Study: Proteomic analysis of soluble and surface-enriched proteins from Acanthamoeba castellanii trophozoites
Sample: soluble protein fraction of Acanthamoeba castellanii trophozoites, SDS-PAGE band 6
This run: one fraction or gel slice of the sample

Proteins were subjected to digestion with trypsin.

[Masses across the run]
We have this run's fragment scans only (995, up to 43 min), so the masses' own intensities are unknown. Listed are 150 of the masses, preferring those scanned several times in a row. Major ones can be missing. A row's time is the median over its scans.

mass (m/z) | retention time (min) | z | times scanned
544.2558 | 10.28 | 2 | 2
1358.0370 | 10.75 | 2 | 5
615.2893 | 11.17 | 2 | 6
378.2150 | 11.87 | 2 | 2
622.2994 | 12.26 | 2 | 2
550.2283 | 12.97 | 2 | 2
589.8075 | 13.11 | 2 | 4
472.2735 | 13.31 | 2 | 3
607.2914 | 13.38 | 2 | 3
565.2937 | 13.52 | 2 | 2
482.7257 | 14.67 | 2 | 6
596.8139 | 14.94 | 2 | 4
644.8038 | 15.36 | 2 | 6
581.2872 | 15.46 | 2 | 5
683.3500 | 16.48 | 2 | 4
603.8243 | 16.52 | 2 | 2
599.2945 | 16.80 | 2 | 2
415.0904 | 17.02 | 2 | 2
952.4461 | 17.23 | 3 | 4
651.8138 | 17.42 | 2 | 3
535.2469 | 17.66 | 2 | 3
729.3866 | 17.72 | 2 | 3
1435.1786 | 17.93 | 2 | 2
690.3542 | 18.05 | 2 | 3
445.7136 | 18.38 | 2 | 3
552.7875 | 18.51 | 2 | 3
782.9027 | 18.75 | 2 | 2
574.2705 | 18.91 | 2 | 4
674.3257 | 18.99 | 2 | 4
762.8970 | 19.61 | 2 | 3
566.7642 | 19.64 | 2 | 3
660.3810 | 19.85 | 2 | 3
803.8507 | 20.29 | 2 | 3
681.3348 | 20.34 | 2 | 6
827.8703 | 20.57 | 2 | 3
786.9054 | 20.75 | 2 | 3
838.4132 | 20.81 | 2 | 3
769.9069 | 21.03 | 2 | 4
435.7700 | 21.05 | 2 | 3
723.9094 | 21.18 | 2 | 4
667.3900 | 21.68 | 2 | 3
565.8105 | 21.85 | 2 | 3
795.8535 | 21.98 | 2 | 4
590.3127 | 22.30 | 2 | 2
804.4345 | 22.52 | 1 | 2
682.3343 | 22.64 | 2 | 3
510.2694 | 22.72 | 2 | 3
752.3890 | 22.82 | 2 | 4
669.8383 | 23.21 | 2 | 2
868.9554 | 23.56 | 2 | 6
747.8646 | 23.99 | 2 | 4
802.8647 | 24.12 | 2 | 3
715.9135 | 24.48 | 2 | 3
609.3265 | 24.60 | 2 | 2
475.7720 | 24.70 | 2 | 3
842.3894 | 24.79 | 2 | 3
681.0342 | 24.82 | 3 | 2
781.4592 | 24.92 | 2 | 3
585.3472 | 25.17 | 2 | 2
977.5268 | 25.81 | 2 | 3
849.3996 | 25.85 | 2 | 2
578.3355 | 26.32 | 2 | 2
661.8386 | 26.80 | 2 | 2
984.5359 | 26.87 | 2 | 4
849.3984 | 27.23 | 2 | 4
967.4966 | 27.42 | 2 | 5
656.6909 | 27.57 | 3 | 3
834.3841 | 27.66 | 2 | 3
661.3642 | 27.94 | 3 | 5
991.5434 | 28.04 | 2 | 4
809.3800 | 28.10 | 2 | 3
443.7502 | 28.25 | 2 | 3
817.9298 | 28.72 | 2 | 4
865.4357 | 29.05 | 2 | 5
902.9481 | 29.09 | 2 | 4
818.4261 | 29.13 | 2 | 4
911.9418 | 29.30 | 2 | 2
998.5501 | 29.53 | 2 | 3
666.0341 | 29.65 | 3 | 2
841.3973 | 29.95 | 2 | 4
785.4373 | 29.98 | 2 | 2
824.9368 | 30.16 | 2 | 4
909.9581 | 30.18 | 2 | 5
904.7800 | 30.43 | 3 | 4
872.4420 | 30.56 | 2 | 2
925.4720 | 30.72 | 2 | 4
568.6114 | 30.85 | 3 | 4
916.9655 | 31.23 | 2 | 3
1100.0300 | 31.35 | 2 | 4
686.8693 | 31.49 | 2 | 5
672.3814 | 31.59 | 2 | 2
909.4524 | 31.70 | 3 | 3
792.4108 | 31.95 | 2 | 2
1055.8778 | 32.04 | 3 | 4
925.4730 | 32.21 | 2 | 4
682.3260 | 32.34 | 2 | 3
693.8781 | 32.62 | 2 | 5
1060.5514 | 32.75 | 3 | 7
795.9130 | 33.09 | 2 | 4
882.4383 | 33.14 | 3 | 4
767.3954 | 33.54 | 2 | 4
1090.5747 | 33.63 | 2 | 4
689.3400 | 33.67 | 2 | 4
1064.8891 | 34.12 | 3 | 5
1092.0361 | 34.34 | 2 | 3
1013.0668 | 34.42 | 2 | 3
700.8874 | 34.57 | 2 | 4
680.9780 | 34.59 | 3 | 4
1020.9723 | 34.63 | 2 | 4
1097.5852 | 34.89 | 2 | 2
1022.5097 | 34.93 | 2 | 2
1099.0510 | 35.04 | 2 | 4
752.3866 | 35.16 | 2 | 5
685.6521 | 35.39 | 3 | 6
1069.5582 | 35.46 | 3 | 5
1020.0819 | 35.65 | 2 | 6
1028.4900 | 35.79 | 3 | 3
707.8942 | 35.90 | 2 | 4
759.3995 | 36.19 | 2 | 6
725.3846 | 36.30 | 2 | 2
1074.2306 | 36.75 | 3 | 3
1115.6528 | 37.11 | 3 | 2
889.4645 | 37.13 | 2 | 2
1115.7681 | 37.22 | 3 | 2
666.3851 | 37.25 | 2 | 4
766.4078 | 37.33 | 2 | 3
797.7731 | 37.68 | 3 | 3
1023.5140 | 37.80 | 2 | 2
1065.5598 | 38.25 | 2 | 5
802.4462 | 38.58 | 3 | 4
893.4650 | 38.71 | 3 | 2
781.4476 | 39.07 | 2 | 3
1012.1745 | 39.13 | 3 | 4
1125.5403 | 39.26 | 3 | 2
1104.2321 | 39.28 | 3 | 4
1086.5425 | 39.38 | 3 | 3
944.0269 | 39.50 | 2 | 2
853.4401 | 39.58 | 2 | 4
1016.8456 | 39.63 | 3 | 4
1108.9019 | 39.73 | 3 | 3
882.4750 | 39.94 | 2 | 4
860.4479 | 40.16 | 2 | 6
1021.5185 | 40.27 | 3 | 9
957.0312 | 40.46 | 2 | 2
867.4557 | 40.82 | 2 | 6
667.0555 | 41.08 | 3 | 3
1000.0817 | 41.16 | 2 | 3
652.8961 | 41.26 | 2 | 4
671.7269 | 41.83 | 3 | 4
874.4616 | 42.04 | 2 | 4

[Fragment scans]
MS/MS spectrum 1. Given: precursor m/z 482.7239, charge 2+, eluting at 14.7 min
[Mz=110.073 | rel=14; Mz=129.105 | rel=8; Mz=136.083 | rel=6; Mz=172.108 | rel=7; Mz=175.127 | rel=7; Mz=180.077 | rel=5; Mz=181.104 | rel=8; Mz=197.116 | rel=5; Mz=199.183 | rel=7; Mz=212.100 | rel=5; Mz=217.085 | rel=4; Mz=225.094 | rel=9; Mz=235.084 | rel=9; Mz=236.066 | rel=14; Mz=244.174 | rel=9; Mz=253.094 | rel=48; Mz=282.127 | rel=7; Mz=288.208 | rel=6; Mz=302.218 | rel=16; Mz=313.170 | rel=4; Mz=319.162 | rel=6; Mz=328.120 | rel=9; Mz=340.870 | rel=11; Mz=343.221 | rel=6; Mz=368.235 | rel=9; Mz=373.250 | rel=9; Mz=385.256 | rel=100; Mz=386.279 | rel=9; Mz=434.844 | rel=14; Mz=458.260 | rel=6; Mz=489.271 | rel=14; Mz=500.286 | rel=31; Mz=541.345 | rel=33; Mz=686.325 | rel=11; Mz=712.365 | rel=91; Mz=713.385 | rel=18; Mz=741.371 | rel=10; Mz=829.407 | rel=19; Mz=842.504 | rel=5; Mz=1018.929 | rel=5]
Putative peptide: DHPDDPVR(me)
Assignment confidence: strong
Close rivals: none found
Annotated peaks: y2+ = 288.208, y3+ = 385.256, y4+ = 500.286, y6+ = 712.365, b2+ = 253.094, y1-NH3+ = 172.108, y3-NH3+ = 368.235, b2-H2O+ = 235.084, imm H = 110.073

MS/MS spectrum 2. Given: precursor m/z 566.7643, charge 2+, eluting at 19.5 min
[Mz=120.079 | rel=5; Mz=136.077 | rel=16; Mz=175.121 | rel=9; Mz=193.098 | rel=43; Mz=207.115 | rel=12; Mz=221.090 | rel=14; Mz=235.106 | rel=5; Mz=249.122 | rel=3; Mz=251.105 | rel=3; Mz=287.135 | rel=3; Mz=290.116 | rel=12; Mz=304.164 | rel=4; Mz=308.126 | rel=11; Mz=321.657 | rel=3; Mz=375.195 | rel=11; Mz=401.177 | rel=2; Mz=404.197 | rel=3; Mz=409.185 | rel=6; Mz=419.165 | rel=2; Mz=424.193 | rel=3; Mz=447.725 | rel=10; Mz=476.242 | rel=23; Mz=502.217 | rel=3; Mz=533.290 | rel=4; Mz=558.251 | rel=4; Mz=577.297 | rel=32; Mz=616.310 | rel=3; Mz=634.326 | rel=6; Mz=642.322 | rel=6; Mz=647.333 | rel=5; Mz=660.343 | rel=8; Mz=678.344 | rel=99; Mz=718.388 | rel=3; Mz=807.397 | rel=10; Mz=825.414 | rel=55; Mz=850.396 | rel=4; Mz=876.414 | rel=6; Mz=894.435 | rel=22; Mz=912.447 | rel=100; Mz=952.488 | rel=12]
Putative peptide: GYSFTTTAER
Assignment confidence: very strong
Close rivals: none found
Annotated peaks: y1+ = 175.121, y2+ = 304.164, y3+ = 375.195, y4+ = 476.242, y5+ = 577.297, y6+ = 678.344, y7+ = 825.414, y8+ = 912.447, b2+ = 221.090, b3+ = 308.126, y2-NH3+ = 287.135, y6-H2O+ = 660.343, y7-H2O+ = 807.397, y7-H2O++ = 404.197, y8-H2O+ = 894.435, y8-H2O++ = 447.725, b3-H2O+ = 290.116, a2+ = 193.098, parent-NH3++ = 558.251, internal YS = 251.105, imm F = 120.079, imm Y = 136.077

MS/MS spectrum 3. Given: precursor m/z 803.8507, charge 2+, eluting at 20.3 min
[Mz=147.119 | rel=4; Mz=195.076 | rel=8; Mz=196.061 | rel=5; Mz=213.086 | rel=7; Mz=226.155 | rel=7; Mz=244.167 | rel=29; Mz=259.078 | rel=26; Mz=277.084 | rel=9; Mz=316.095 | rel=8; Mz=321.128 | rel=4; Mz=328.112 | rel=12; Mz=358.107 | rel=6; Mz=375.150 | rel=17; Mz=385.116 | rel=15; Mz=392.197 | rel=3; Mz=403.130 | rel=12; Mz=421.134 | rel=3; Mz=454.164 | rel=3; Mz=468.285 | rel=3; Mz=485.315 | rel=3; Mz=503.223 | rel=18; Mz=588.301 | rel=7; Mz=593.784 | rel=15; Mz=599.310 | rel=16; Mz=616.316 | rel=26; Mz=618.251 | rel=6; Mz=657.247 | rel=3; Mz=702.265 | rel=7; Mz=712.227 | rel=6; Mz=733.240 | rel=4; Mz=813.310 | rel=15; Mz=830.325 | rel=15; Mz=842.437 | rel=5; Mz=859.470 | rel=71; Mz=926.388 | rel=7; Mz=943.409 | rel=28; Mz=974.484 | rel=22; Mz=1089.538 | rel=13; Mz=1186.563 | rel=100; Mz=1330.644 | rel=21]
Putative peptide: EM(ox)GSPDDPYNQIPK
Assignment confidence: very strong
Close rivals: none found
Annotated peaks: y2+ = 244.167, y4+ = 485.315, y7+ = 859.470, y8+ = 974.484, y9+ = 1089.538, y10+ = 1186.563, y10++ = 593.784, y12+ = 1330.644, b2+ = 277.084, b4+ = 421.134, y2-H2O+ = 226.155, y4-NH3+ = 468.285, y7-NH3+ = 842.437, b2-CH4SO+ = 213.086, b2-H2O+ = 259.078, b3-H2O+ = 316.095, b4-H2O+ = 403.130, internal PDD = 328.112, internal PYNQ = 503.223

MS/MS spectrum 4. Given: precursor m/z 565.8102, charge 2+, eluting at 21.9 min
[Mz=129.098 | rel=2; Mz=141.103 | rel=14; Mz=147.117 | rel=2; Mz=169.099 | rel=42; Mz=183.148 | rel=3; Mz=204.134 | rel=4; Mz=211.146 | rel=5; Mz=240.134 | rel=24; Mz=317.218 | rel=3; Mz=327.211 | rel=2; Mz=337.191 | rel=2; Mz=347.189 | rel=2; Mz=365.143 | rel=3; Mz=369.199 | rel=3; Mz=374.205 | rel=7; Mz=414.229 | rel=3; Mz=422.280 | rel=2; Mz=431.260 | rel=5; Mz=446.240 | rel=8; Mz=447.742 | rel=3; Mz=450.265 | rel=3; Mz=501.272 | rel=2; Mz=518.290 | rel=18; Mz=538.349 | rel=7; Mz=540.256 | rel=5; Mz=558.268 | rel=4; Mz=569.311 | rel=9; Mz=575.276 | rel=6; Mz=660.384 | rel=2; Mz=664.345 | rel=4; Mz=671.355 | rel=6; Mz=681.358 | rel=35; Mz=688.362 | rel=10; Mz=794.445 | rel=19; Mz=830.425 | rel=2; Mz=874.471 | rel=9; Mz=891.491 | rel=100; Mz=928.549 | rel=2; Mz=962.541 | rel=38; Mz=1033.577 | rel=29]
Putative peptide: PAAPLYSNLGK
Assignment confidence: very strong
Close rivals: none found
Annotated peaks: y2+ = 204.134, y3+ = 317.218, y4+ = 431.260, y5+ = 518.290, y6+ = 681.358, y7+ = 794.445, y8+ = 891.491, y9+ = 962.541, y10+ = 1033.577, b2+ = 169.099, b3+ = 240.134, b4+ = 337.191, b5+ = 450.265, y4-NH3+ = 414.229, y5-NH3+ = 501.272, y8-NH3+ = 874.471, a2+ = 141.103, a5+ = 422.280, internal PL-CO = 183.148, internal PL = 211.146, internal YSN = 365.143, internal PLY = 374.205

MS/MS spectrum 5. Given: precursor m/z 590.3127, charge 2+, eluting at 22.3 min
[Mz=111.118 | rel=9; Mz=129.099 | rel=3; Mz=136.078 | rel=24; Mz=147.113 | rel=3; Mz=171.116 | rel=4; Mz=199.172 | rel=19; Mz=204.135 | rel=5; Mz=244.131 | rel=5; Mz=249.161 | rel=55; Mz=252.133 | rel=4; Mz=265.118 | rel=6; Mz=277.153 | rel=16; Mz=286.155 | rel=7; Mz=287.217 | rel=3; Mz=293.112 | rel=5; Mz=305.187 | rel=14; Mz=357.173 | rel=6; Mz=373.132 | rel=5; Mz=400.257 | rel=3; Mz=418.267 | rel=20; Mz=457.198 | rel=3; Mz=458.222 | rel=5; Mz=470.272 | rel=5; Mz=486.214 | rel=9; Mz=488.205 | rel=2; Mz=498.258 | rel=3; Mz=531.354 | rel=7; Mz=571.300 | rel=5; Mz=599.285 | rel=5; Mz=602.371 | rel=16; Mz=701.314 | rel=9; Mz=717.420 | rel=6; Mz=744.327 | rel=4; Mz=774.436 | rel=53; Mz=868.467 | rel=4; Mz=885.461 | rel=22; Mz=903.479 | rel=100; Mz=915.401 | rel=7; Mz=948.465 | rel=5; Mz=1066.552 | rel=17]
Putative peptide: LYEGDAILTGK
Assignment confidence: very strong
Close rivals: none found
Annotated peaks: y1+ = 147.113, y2+ = 204.135, y3+ = 305.187, y4+ = 418.267, y5+ = 531.354, y7+ = 717.420, y8+ = 774.436, y9+ = 903.479, y10+ = 1066.552, b2+ = 277.153, y4-H2O+ = 400.257, y9-H2O+ = 885.461, a2+ = 249.161, internal YE-CO = 265.118, internal YE = 293.112, imm Y = 136.078

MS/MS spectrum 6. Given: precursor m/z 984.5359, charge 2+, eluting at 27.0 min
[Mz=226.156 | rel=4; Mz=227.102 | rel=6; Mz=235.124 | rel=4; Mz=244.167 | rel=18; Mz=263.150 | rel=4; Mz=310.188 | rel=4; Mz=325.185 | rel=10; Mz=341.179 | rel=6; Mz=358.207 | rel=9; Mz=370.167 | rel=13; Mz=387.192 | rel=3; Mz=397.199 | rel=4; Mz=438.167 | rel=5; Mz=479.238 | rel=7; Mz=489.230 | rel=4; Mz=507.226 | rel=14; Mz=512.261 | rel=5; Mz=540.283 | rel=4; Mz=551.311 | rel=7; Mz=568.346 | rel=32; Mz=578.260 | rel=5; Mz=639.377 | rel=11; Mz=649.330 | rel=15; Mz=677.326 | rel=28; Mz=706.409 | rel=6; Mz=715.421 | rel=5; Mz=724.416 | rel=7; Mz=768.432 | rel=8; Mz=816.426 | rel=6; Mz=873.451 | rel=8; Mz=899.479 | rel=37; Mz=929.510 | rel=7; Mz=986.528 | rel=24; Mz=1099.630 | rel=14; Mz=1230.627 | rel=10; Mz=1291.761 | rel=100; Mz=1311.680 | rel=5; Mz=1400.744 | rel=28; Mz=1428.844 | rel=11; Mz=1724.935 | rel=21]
Putative peptide: IAPEEHPVLLTEAPLNPK
Assignment confidence: strong
Close rivals: VAPEEHPILLTEAPLNPK, very weak
Annotated peaks, assuming the first: y2+ = 244.167, y3+ = 358.207, y5+ = 568.346, y6+ = 639.377, y7+ = 768.432, y12+ = 1291.761, y13+ = 1428.844, b6+ = 677.326, b8+ = 873.451, b9+ = 986.528, b10+ = 1099.630, b13+ = 1400.744, b16+ = 1724.935, y2-H2O+ = 226.156, y3-NH3+ = 341.179, y5-NH3+ = 551.311, y13-NH3++ = 706.409, b12-H2O+ = 1311.680, a6+ = 649.330, internal PE = 227.102, internal PLN = 325.185

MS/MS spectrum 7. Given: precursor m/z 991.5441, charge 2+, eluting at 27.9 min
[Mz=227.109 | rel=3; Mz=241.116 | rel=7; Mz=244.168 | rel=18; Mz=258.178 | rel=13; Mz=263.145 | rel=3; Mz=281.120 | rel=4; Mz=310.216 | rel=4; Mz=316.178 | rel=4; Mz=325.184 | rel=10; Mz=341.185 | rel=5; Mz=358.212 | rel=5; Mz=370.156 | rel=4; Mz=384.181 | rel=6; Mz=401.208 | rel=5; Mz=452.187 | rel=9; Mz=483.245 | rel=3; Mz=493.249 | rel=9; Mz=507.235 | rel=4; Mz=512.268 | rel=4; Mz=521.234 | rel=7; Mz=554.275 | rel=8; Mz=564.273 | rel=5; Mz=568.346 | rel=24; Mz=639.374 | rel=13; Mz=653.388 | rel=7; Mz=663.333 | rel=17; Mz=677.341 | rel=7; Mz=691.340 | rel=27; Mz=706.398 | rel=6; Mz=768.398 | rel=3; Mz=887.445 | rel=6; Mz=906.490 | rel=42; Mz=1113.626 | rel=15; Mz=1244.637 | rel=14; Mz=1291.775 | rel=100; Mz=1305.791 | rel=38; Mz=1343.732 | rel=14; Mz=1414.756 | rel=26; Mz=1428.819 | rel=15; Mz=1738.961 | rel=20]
Putative peptide: VAPE(me)E(me)HPVLLTEAPLNPK
Assignment confidence: moderate
Close rivals: VAPE(me)E(me)HPVILTEAPLNPK, very weak
Annotated peaks, assuming the first: y2+ = 244.168, y3+ = 358.212, y5+ = 568.346, y6+ = 639.374, y12+ = 1291.775, y13+ = 1428.819, y16++ = 906.490, b5+ = 554.275, b6+ = 691.340, b8+ = 887.445, b10+ = 1113.626, b12+ = 1343.732, b13+ = 1414.756, b16+ = 1738.961, y3-NH3+ = 341.185, y13-NH3++ = 706.398, internal PE(me) = 241.116, internal PLN = 325.184, internal PE(me)E(me)H = 521.234, internal PVLLTE = 653.388

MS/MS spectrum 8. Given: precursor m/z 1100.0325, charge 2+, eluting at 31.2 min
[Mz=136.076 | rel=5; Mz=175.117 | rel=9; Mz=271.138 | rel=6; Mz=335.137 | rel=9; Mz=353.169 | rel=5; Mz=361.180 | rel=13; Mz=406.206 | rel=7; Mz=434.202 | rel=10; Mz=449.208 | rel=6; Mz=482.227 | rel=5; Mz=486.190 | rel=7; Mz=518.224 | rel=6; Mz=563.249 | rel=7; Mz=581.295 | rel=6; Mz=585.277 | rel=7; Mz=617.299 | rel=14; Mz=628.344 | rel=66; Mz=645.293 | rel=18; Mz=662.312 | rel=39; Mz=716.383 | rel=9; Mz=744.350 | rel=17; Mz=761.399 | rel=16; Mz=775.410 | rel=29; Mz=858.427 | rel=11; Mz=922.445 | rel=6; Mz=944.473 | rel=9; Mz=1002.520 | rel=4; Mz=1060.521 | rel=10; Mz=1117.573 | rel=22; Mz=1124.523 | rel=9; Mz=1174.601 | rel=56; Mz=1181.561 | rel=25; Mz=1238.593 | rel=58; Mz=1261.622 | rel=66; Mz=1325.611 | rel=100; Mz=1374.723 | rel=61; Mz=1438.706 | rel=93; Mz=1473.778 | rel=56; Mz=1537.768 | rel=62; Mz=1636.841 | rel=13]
Putative peptide: DLYGNVVLSGGTTM(ox)FPGIADR
Assignment confidence: very strong
Close rivals: none found
Annotated peaks: y1+ = 175.117, y3+ = 361.180, y6+ = 628.344, y7+ = 775.410, y8+ = 922.445, y10+ = 1124.523, y11+ = 1181.561, y12+ = 1238.593, y13+ = 1325.611, y14+ = 1438.706, y15+ = 1537.768, y16+ = 1636.841, b4+ = 449.208, b5+ = 563.249, b6+ = 662.312, y13-CH4SO+ = 1261.622, y15-CH4SO+ = 1473.778, b6-NH3+ = 645.293, b7-NH3+ = 744.350, b9-NH3+ = 944.473, internal GNV = 271.138, internal YGN = 335.137, internal YGNV = 434.202, imm Y = 136.076

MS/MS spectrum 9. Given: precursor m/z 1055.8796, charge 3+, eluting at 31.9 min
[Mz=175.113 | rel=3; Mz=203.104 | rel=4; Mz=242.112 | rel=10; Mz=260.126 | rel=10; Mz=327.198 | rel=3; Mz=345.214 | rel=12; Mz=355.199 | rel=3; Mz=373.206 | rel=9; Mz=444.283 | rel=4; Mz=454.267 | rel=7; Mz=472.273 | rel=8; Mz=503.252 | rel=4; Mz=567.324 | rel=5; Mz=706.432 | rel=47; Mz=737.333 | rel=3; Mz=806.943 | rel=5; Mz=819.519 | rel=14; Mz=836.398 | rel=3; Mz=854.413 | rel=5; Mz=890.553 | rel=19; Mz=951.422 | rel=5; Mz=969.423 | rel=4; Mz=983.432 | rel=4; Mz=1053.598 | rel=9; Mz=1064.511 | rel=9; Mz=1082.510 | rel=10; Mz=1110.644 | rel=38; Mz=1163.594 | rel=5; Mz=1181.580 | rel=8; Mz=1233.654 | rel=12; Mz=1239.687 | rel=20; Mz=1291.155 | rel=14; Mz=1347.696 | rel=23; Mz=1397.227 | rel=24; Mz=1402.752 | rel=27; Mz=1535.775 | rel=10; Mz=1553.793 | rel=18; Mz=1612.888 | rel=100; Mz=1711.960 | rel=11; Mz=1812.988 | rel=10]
Putative peptide: TTGIVLDSGDGVTHTVPIYEGYALPHAILR
Assignment confidence: very strong
Close rivals: none found
Annotated peaks: y6+ = 706.432, y7+ = 819.519, y8+ = 890.553, y10+ = 1110.644, y11+ = 1239.687, y12+ = 1402.752, y14+ = 1612.888, y14++ = 806.943, y15+ = 1711.960, y16+ = 1812.988, y23++ = 1233.654, y24++ = 1291.155, y26++ = 1397.227, b2+ = 203.104, b3+ = 260.126, b4+ = 373.206, b5+ = 472.273, b16+ = 1553.793, b26++ = 1347.696, y6-NH3++ = 345.214, b3-H2O+ = 242.112, b4-H2O+ = 355.199, b5-H2O+ = 454.267, b16-H2O+ = 1535.775, a5+ = 444.283, internal PIYE = 503.252

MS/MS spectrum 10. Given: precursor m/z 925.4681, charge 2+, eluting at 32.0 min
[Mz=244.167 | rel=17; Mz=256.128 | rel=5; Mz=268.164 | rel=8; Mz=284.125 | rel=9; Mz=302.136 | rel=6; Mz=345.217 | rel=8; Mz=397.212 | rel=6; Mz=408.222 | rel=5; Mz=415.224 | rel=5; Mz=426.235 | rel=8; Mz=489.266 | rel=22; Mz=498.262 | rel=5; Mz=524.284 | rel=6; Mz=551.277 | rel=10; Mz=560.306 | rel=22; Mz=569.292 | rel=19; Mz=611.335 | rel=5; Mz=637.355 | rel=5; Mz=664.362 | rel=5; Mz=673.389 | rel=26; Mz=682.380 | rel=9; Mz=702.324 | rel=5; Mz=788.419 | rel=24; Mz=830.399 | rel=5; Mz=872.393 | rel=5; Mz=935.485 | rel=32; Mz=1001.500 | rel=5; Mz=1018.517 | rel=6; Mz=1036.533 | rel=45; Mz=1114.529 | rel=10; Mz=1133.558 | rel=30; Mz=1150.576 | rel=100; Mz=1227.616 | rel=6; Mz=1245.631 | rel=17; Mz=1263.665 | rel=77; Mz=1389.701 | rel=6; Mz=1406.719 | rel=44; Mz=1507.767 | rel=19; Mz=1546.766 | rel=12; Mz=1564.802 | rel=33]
Putative peptide: ATLGTE(me)LNTFDLAGSTPK
Assignment confidence: strong
Close rivals: none found
Annotated peaks: y2+ = 244.167, y3+ = 345.217, y5+ = 489.266, y6+ = 560.306, y7+ = 673.389, y8+ = 788.419, y9+ = 935.485, y10+ = 1036.533, y11+ = 1150.576, y12+ = 1263.665, y13+ = 1406.719, y14+ = 1507.767, y15+ = 1564.802, y4-NH3+ = 415.224, y10-H2O+ = 1018.517, y11-NH3+ = 1133.558, y13-NH3+ = 1389.701, y15-H2O+ = 1546.766, b3-H2O+ = 268.164, b5-H2O+ = 426.235, b6-H2O+ = 569.292, b7-H2O+ = 682.380, internal GTE(me)-H2O = 284.125, internal GTE(me) = 302.136

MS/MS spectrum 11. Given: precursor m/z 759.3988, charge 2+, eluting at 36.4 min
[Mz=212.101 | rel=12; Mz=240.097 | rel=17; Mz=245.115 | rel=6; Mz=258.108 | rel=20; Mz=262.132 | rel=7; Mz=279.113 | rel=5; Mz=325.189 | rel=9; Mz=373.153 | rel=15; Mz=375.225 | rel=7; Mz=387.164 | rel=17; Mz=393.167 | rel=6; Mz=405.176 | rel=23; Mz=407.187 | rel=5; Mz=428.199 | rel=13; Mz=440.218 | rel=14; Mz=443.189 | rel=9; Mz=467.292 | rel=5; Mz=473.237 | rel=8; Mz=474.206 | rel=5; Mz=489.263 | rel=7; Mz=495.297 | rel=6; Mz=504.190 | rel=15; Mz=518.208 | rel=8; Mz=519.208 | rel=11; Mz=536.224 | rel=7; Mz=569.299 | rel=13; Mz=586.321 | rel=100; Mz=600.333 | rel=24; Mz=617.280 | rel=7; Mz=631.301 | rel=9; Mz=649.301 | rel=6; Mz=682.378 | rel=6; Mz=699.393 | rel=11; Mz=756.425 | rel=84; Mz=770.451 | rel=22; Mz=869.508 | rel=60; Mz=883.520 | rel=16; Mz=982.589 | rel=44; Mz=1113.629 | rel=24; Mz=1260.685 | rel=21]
Putative peptide: E(me)NFMLIGLPNLDK
Assignment confidence: strong
Close rivals: none found
Annotated peaks: y3+ = 375.225, y4+ = 489.263, y5+ = 586.321, y6+ = 699.393, y7+ = 756.425, y8+ = 869.508, y9+ = 982.589, y10+ = 1113.629, y11+ = 1260.685, b2+ = 258.108, b3+ = 405.176, b4+ = 536.224, b5+ = 649.301, y2-NH3+ = 245.115, y5-NH3+ = 569.299, y6-NH3+ = 682.378, b2-H2O+ = 240.097, b3-H2O+ = 387.164, b4-H2O+ = 518.208, b5-H2O+ = 631.301, internal PN = 212.101, internal LPN = 325.189

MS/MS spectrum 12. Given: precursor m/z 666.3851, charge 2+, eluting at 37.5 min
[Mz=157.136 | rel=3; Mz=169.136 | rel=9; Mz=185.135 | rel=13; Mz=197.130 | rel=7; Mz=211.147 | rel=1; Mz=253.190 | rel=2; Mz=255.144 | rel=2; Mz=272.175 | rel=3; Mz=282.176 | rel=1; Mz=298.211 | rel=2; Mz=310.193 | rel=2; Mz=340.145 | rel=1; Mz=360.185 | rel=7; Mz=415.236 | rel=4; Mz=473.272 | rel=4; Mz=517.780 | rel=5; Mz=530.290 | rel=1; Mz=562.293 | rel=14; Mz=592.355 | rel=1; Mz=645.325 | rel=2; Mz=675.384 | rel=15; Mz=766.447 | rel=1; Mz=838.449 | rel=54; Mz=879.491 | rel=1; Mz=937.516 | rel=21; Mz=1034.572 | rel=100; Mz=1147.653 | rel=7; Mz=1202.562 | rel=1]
Putative peptide: IALPVYLFE(me)PR
Assignment confidence: strong
Close rivals: none found
Annotated peaks: y2+ = 272.175, y3+ = 415.236, y4+ = 562.293, y5+ = 675.384, y6+ = 838.449, y7+ = 937.516, y8+ = 1034.572, y8++ = 517.780, y9+ = 1147.653, b3+ = 298.211, y2-NH3+ = 255.144, a2+ = 157.136, internal PV = 197.130, internal LP = 211.147

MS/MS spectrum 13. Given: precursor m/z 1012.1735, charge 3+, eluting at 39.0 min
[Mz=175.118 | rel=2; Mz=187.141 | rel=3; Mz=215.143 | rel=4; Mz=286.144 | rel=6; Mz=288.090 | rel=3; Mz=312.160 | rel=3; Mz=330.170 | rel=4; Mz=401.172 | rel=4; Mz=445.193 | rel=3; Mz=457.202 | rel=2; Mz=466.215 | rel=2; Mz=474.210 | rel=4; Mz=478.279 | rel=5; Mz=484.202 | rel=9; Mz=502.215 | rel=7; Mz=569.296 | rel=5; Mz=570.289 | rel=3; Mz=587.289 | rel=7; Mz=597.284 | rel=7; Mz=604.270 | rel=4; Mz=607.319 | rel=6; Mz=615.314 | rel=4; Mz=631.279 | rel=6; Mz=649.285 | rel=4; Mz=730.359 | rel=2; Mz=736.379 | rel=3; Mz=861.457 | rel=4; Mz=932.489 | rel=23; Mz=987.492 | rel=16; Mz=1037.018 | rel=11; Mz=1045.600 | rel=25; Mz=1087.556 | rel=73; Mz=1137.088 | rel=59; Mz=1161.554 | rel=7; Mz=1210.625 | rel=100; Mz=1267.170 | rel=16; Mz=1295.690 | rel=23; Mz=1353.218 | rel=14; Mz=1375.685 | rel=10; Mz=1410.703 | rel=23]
Putative peptide: ITDDGLFVTVVNSIERDDIPVEEGFVR
Assignment confidence: very strong
Close rivals: none found
Annotated peaks: y1+ = 175.118, y4+ = 478.279, y5+ = 607.319, y8+ = 932.489, y17++ = 987.492, y18++ = 1037.018, y19++ = 1087.556, y20++ = 1137.088, y21++ = 1210.625, y22++ = 1267.170, y23++ = 1295.690, y24++ = 1353.218, y25++ = 1410.703, b2+ = 215.143, b3+ = 330.170, b4+ = 445.193, b5+ = 502.215, b3-H2O+ = 312.160, b5-H2O+ = 484.202, b6-H2O+ = 597.284, a2+ = 187.141

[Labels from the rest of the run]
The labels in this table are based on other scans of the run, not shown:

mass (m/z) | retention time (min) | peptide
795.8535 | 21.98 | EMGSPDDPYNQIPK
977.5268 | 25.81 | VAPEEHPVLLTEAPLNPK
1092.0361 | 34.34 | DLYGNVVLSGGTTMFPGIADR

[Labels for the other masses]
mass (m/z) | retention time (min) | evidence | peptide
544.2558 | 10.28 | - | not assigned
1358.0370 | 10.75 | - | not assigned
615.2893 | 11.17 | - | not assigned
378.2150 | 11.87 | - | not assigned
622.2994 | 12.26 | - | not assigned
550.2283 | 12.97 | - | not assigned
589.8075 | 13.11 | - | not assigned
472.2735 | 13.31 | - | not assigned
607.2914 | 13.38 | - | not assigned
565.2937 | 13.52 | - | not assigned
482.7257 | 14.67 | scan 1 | DHPDDPVR(me)
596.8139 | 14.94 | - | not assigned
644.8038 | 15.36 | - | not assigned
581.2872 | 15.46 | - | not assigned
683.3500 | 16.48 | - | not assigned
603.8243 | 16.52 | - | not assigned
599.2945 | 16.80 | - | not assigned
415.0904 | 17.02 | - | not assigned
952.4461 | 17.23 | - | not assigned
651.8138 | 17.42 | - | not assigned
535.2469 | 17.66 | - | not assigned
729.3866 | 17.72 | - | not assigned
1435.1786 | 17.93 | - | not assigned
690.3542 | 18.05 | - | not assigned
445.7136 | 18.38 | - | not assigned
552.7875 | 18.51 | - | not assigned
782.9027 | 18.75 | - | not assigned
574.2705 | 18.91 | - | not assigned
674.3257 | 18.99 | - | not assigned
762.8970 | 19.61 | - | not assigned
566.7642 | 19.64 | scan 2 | GYSFTTTAER
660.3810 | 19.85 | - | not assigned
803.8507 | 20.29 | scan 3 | EM(ox)GSPDDPYNQIPK
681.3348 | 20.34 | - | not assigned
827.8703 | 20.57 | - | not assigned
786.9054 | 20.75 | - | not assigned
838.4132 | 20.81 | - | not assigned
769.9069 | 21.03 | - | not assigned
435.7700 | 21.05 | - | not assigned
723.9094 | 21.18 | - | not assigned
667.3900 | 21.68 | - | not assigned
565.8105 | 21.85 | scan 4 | PAAPLYSNLGK
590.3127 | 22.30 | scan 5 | LYEGDAILTGK
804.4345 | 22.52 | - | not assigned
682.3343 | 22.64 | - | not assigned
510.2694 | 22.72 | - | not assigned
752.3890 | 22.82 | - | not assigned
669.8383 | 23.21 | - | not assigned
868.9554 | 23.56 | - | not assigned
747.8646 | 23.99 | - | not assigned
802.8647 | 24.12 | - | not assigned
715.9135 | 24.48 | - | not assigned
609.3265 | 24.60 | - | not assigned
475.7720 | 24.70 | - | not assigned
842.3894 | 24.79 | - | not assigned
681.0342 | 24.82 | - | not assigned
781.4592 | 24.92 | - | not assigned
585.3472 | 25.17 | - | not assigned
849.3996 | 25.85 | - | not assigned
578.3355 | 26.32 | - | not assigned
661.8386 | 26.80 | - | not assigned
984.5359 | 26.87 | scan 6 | IAPEEHPVLLTEAPLNPK
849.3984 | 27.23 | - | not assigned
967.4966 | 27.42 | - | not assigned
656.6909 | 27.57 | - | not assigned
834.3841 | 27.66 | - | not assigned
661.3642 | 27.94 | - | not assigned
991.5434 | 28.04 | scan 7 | VAPE(me)E(me)HPVLLTEAPLNPK (I or L uncertain)
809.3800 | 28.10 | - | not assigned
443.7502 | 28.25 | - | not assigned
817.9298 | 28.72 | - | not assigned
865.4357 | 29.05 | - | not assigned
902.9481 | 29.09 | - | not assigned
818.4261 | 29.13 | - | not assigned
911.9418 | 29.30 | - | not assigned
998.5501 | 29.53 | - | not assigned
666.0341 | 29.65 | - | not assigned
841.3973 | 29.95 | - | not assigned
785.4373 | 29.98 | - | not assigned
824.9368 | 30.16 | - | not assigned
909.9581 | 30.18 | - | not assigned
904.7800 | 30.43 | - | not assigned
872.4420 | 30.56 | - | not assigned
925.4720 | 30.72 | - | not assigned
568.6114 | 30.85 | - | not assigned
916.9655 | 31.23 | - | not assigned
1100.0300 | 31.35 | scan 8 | DLYGNVVLSGGTTM(ox)FPGIADR
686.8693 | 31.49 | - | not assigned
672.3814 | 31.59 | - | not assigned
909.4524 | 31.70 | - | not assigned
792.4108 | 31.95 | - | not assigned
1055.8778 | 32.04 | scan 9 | TTGIVLDSGDGVTHTVPIYEGYALPHAILR
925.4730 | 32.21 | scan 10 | ATLGTE(me)LNTFDLAGSTPK
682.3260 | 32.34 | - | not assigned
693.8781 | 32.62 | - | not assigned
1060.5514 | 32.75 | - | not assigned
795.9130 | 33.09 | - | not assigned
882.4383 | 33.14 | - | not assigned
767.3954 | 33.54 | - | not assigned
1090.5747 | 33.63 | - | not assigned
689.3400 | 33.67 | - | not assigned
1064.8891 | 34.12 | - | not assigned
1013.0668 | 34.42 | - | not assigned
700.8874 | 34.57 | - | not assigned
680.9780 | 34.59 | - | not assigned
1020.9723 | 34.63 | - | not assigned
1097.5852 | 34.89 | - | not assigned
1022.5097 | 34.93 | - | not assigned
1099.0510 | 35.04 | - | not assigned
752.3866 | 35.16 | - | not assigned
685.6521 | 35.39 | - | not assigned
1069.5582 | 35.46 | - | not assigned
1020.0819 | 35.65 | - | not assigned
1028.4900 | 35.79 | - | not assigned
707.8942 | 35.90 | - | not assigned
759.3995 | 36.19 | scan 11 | E(me)NFMLIGLPNLDK
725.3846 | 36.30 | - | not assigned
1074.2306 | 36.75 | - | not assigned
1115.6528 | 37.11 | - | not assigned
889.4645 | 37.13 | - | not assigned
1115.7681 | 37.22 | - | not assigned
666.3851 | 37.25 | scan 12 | IALPVYLFE(me)PR
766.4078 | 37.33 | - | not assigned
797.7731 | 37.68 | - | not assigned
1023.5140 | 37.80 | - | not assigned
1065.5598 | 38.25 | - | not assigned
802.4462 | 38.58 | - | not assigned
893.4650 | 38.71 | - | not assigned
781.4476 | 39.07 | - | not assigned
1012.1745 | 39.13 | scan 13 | ITDDGLFVTVVNSIERDDIPVEEGFVR
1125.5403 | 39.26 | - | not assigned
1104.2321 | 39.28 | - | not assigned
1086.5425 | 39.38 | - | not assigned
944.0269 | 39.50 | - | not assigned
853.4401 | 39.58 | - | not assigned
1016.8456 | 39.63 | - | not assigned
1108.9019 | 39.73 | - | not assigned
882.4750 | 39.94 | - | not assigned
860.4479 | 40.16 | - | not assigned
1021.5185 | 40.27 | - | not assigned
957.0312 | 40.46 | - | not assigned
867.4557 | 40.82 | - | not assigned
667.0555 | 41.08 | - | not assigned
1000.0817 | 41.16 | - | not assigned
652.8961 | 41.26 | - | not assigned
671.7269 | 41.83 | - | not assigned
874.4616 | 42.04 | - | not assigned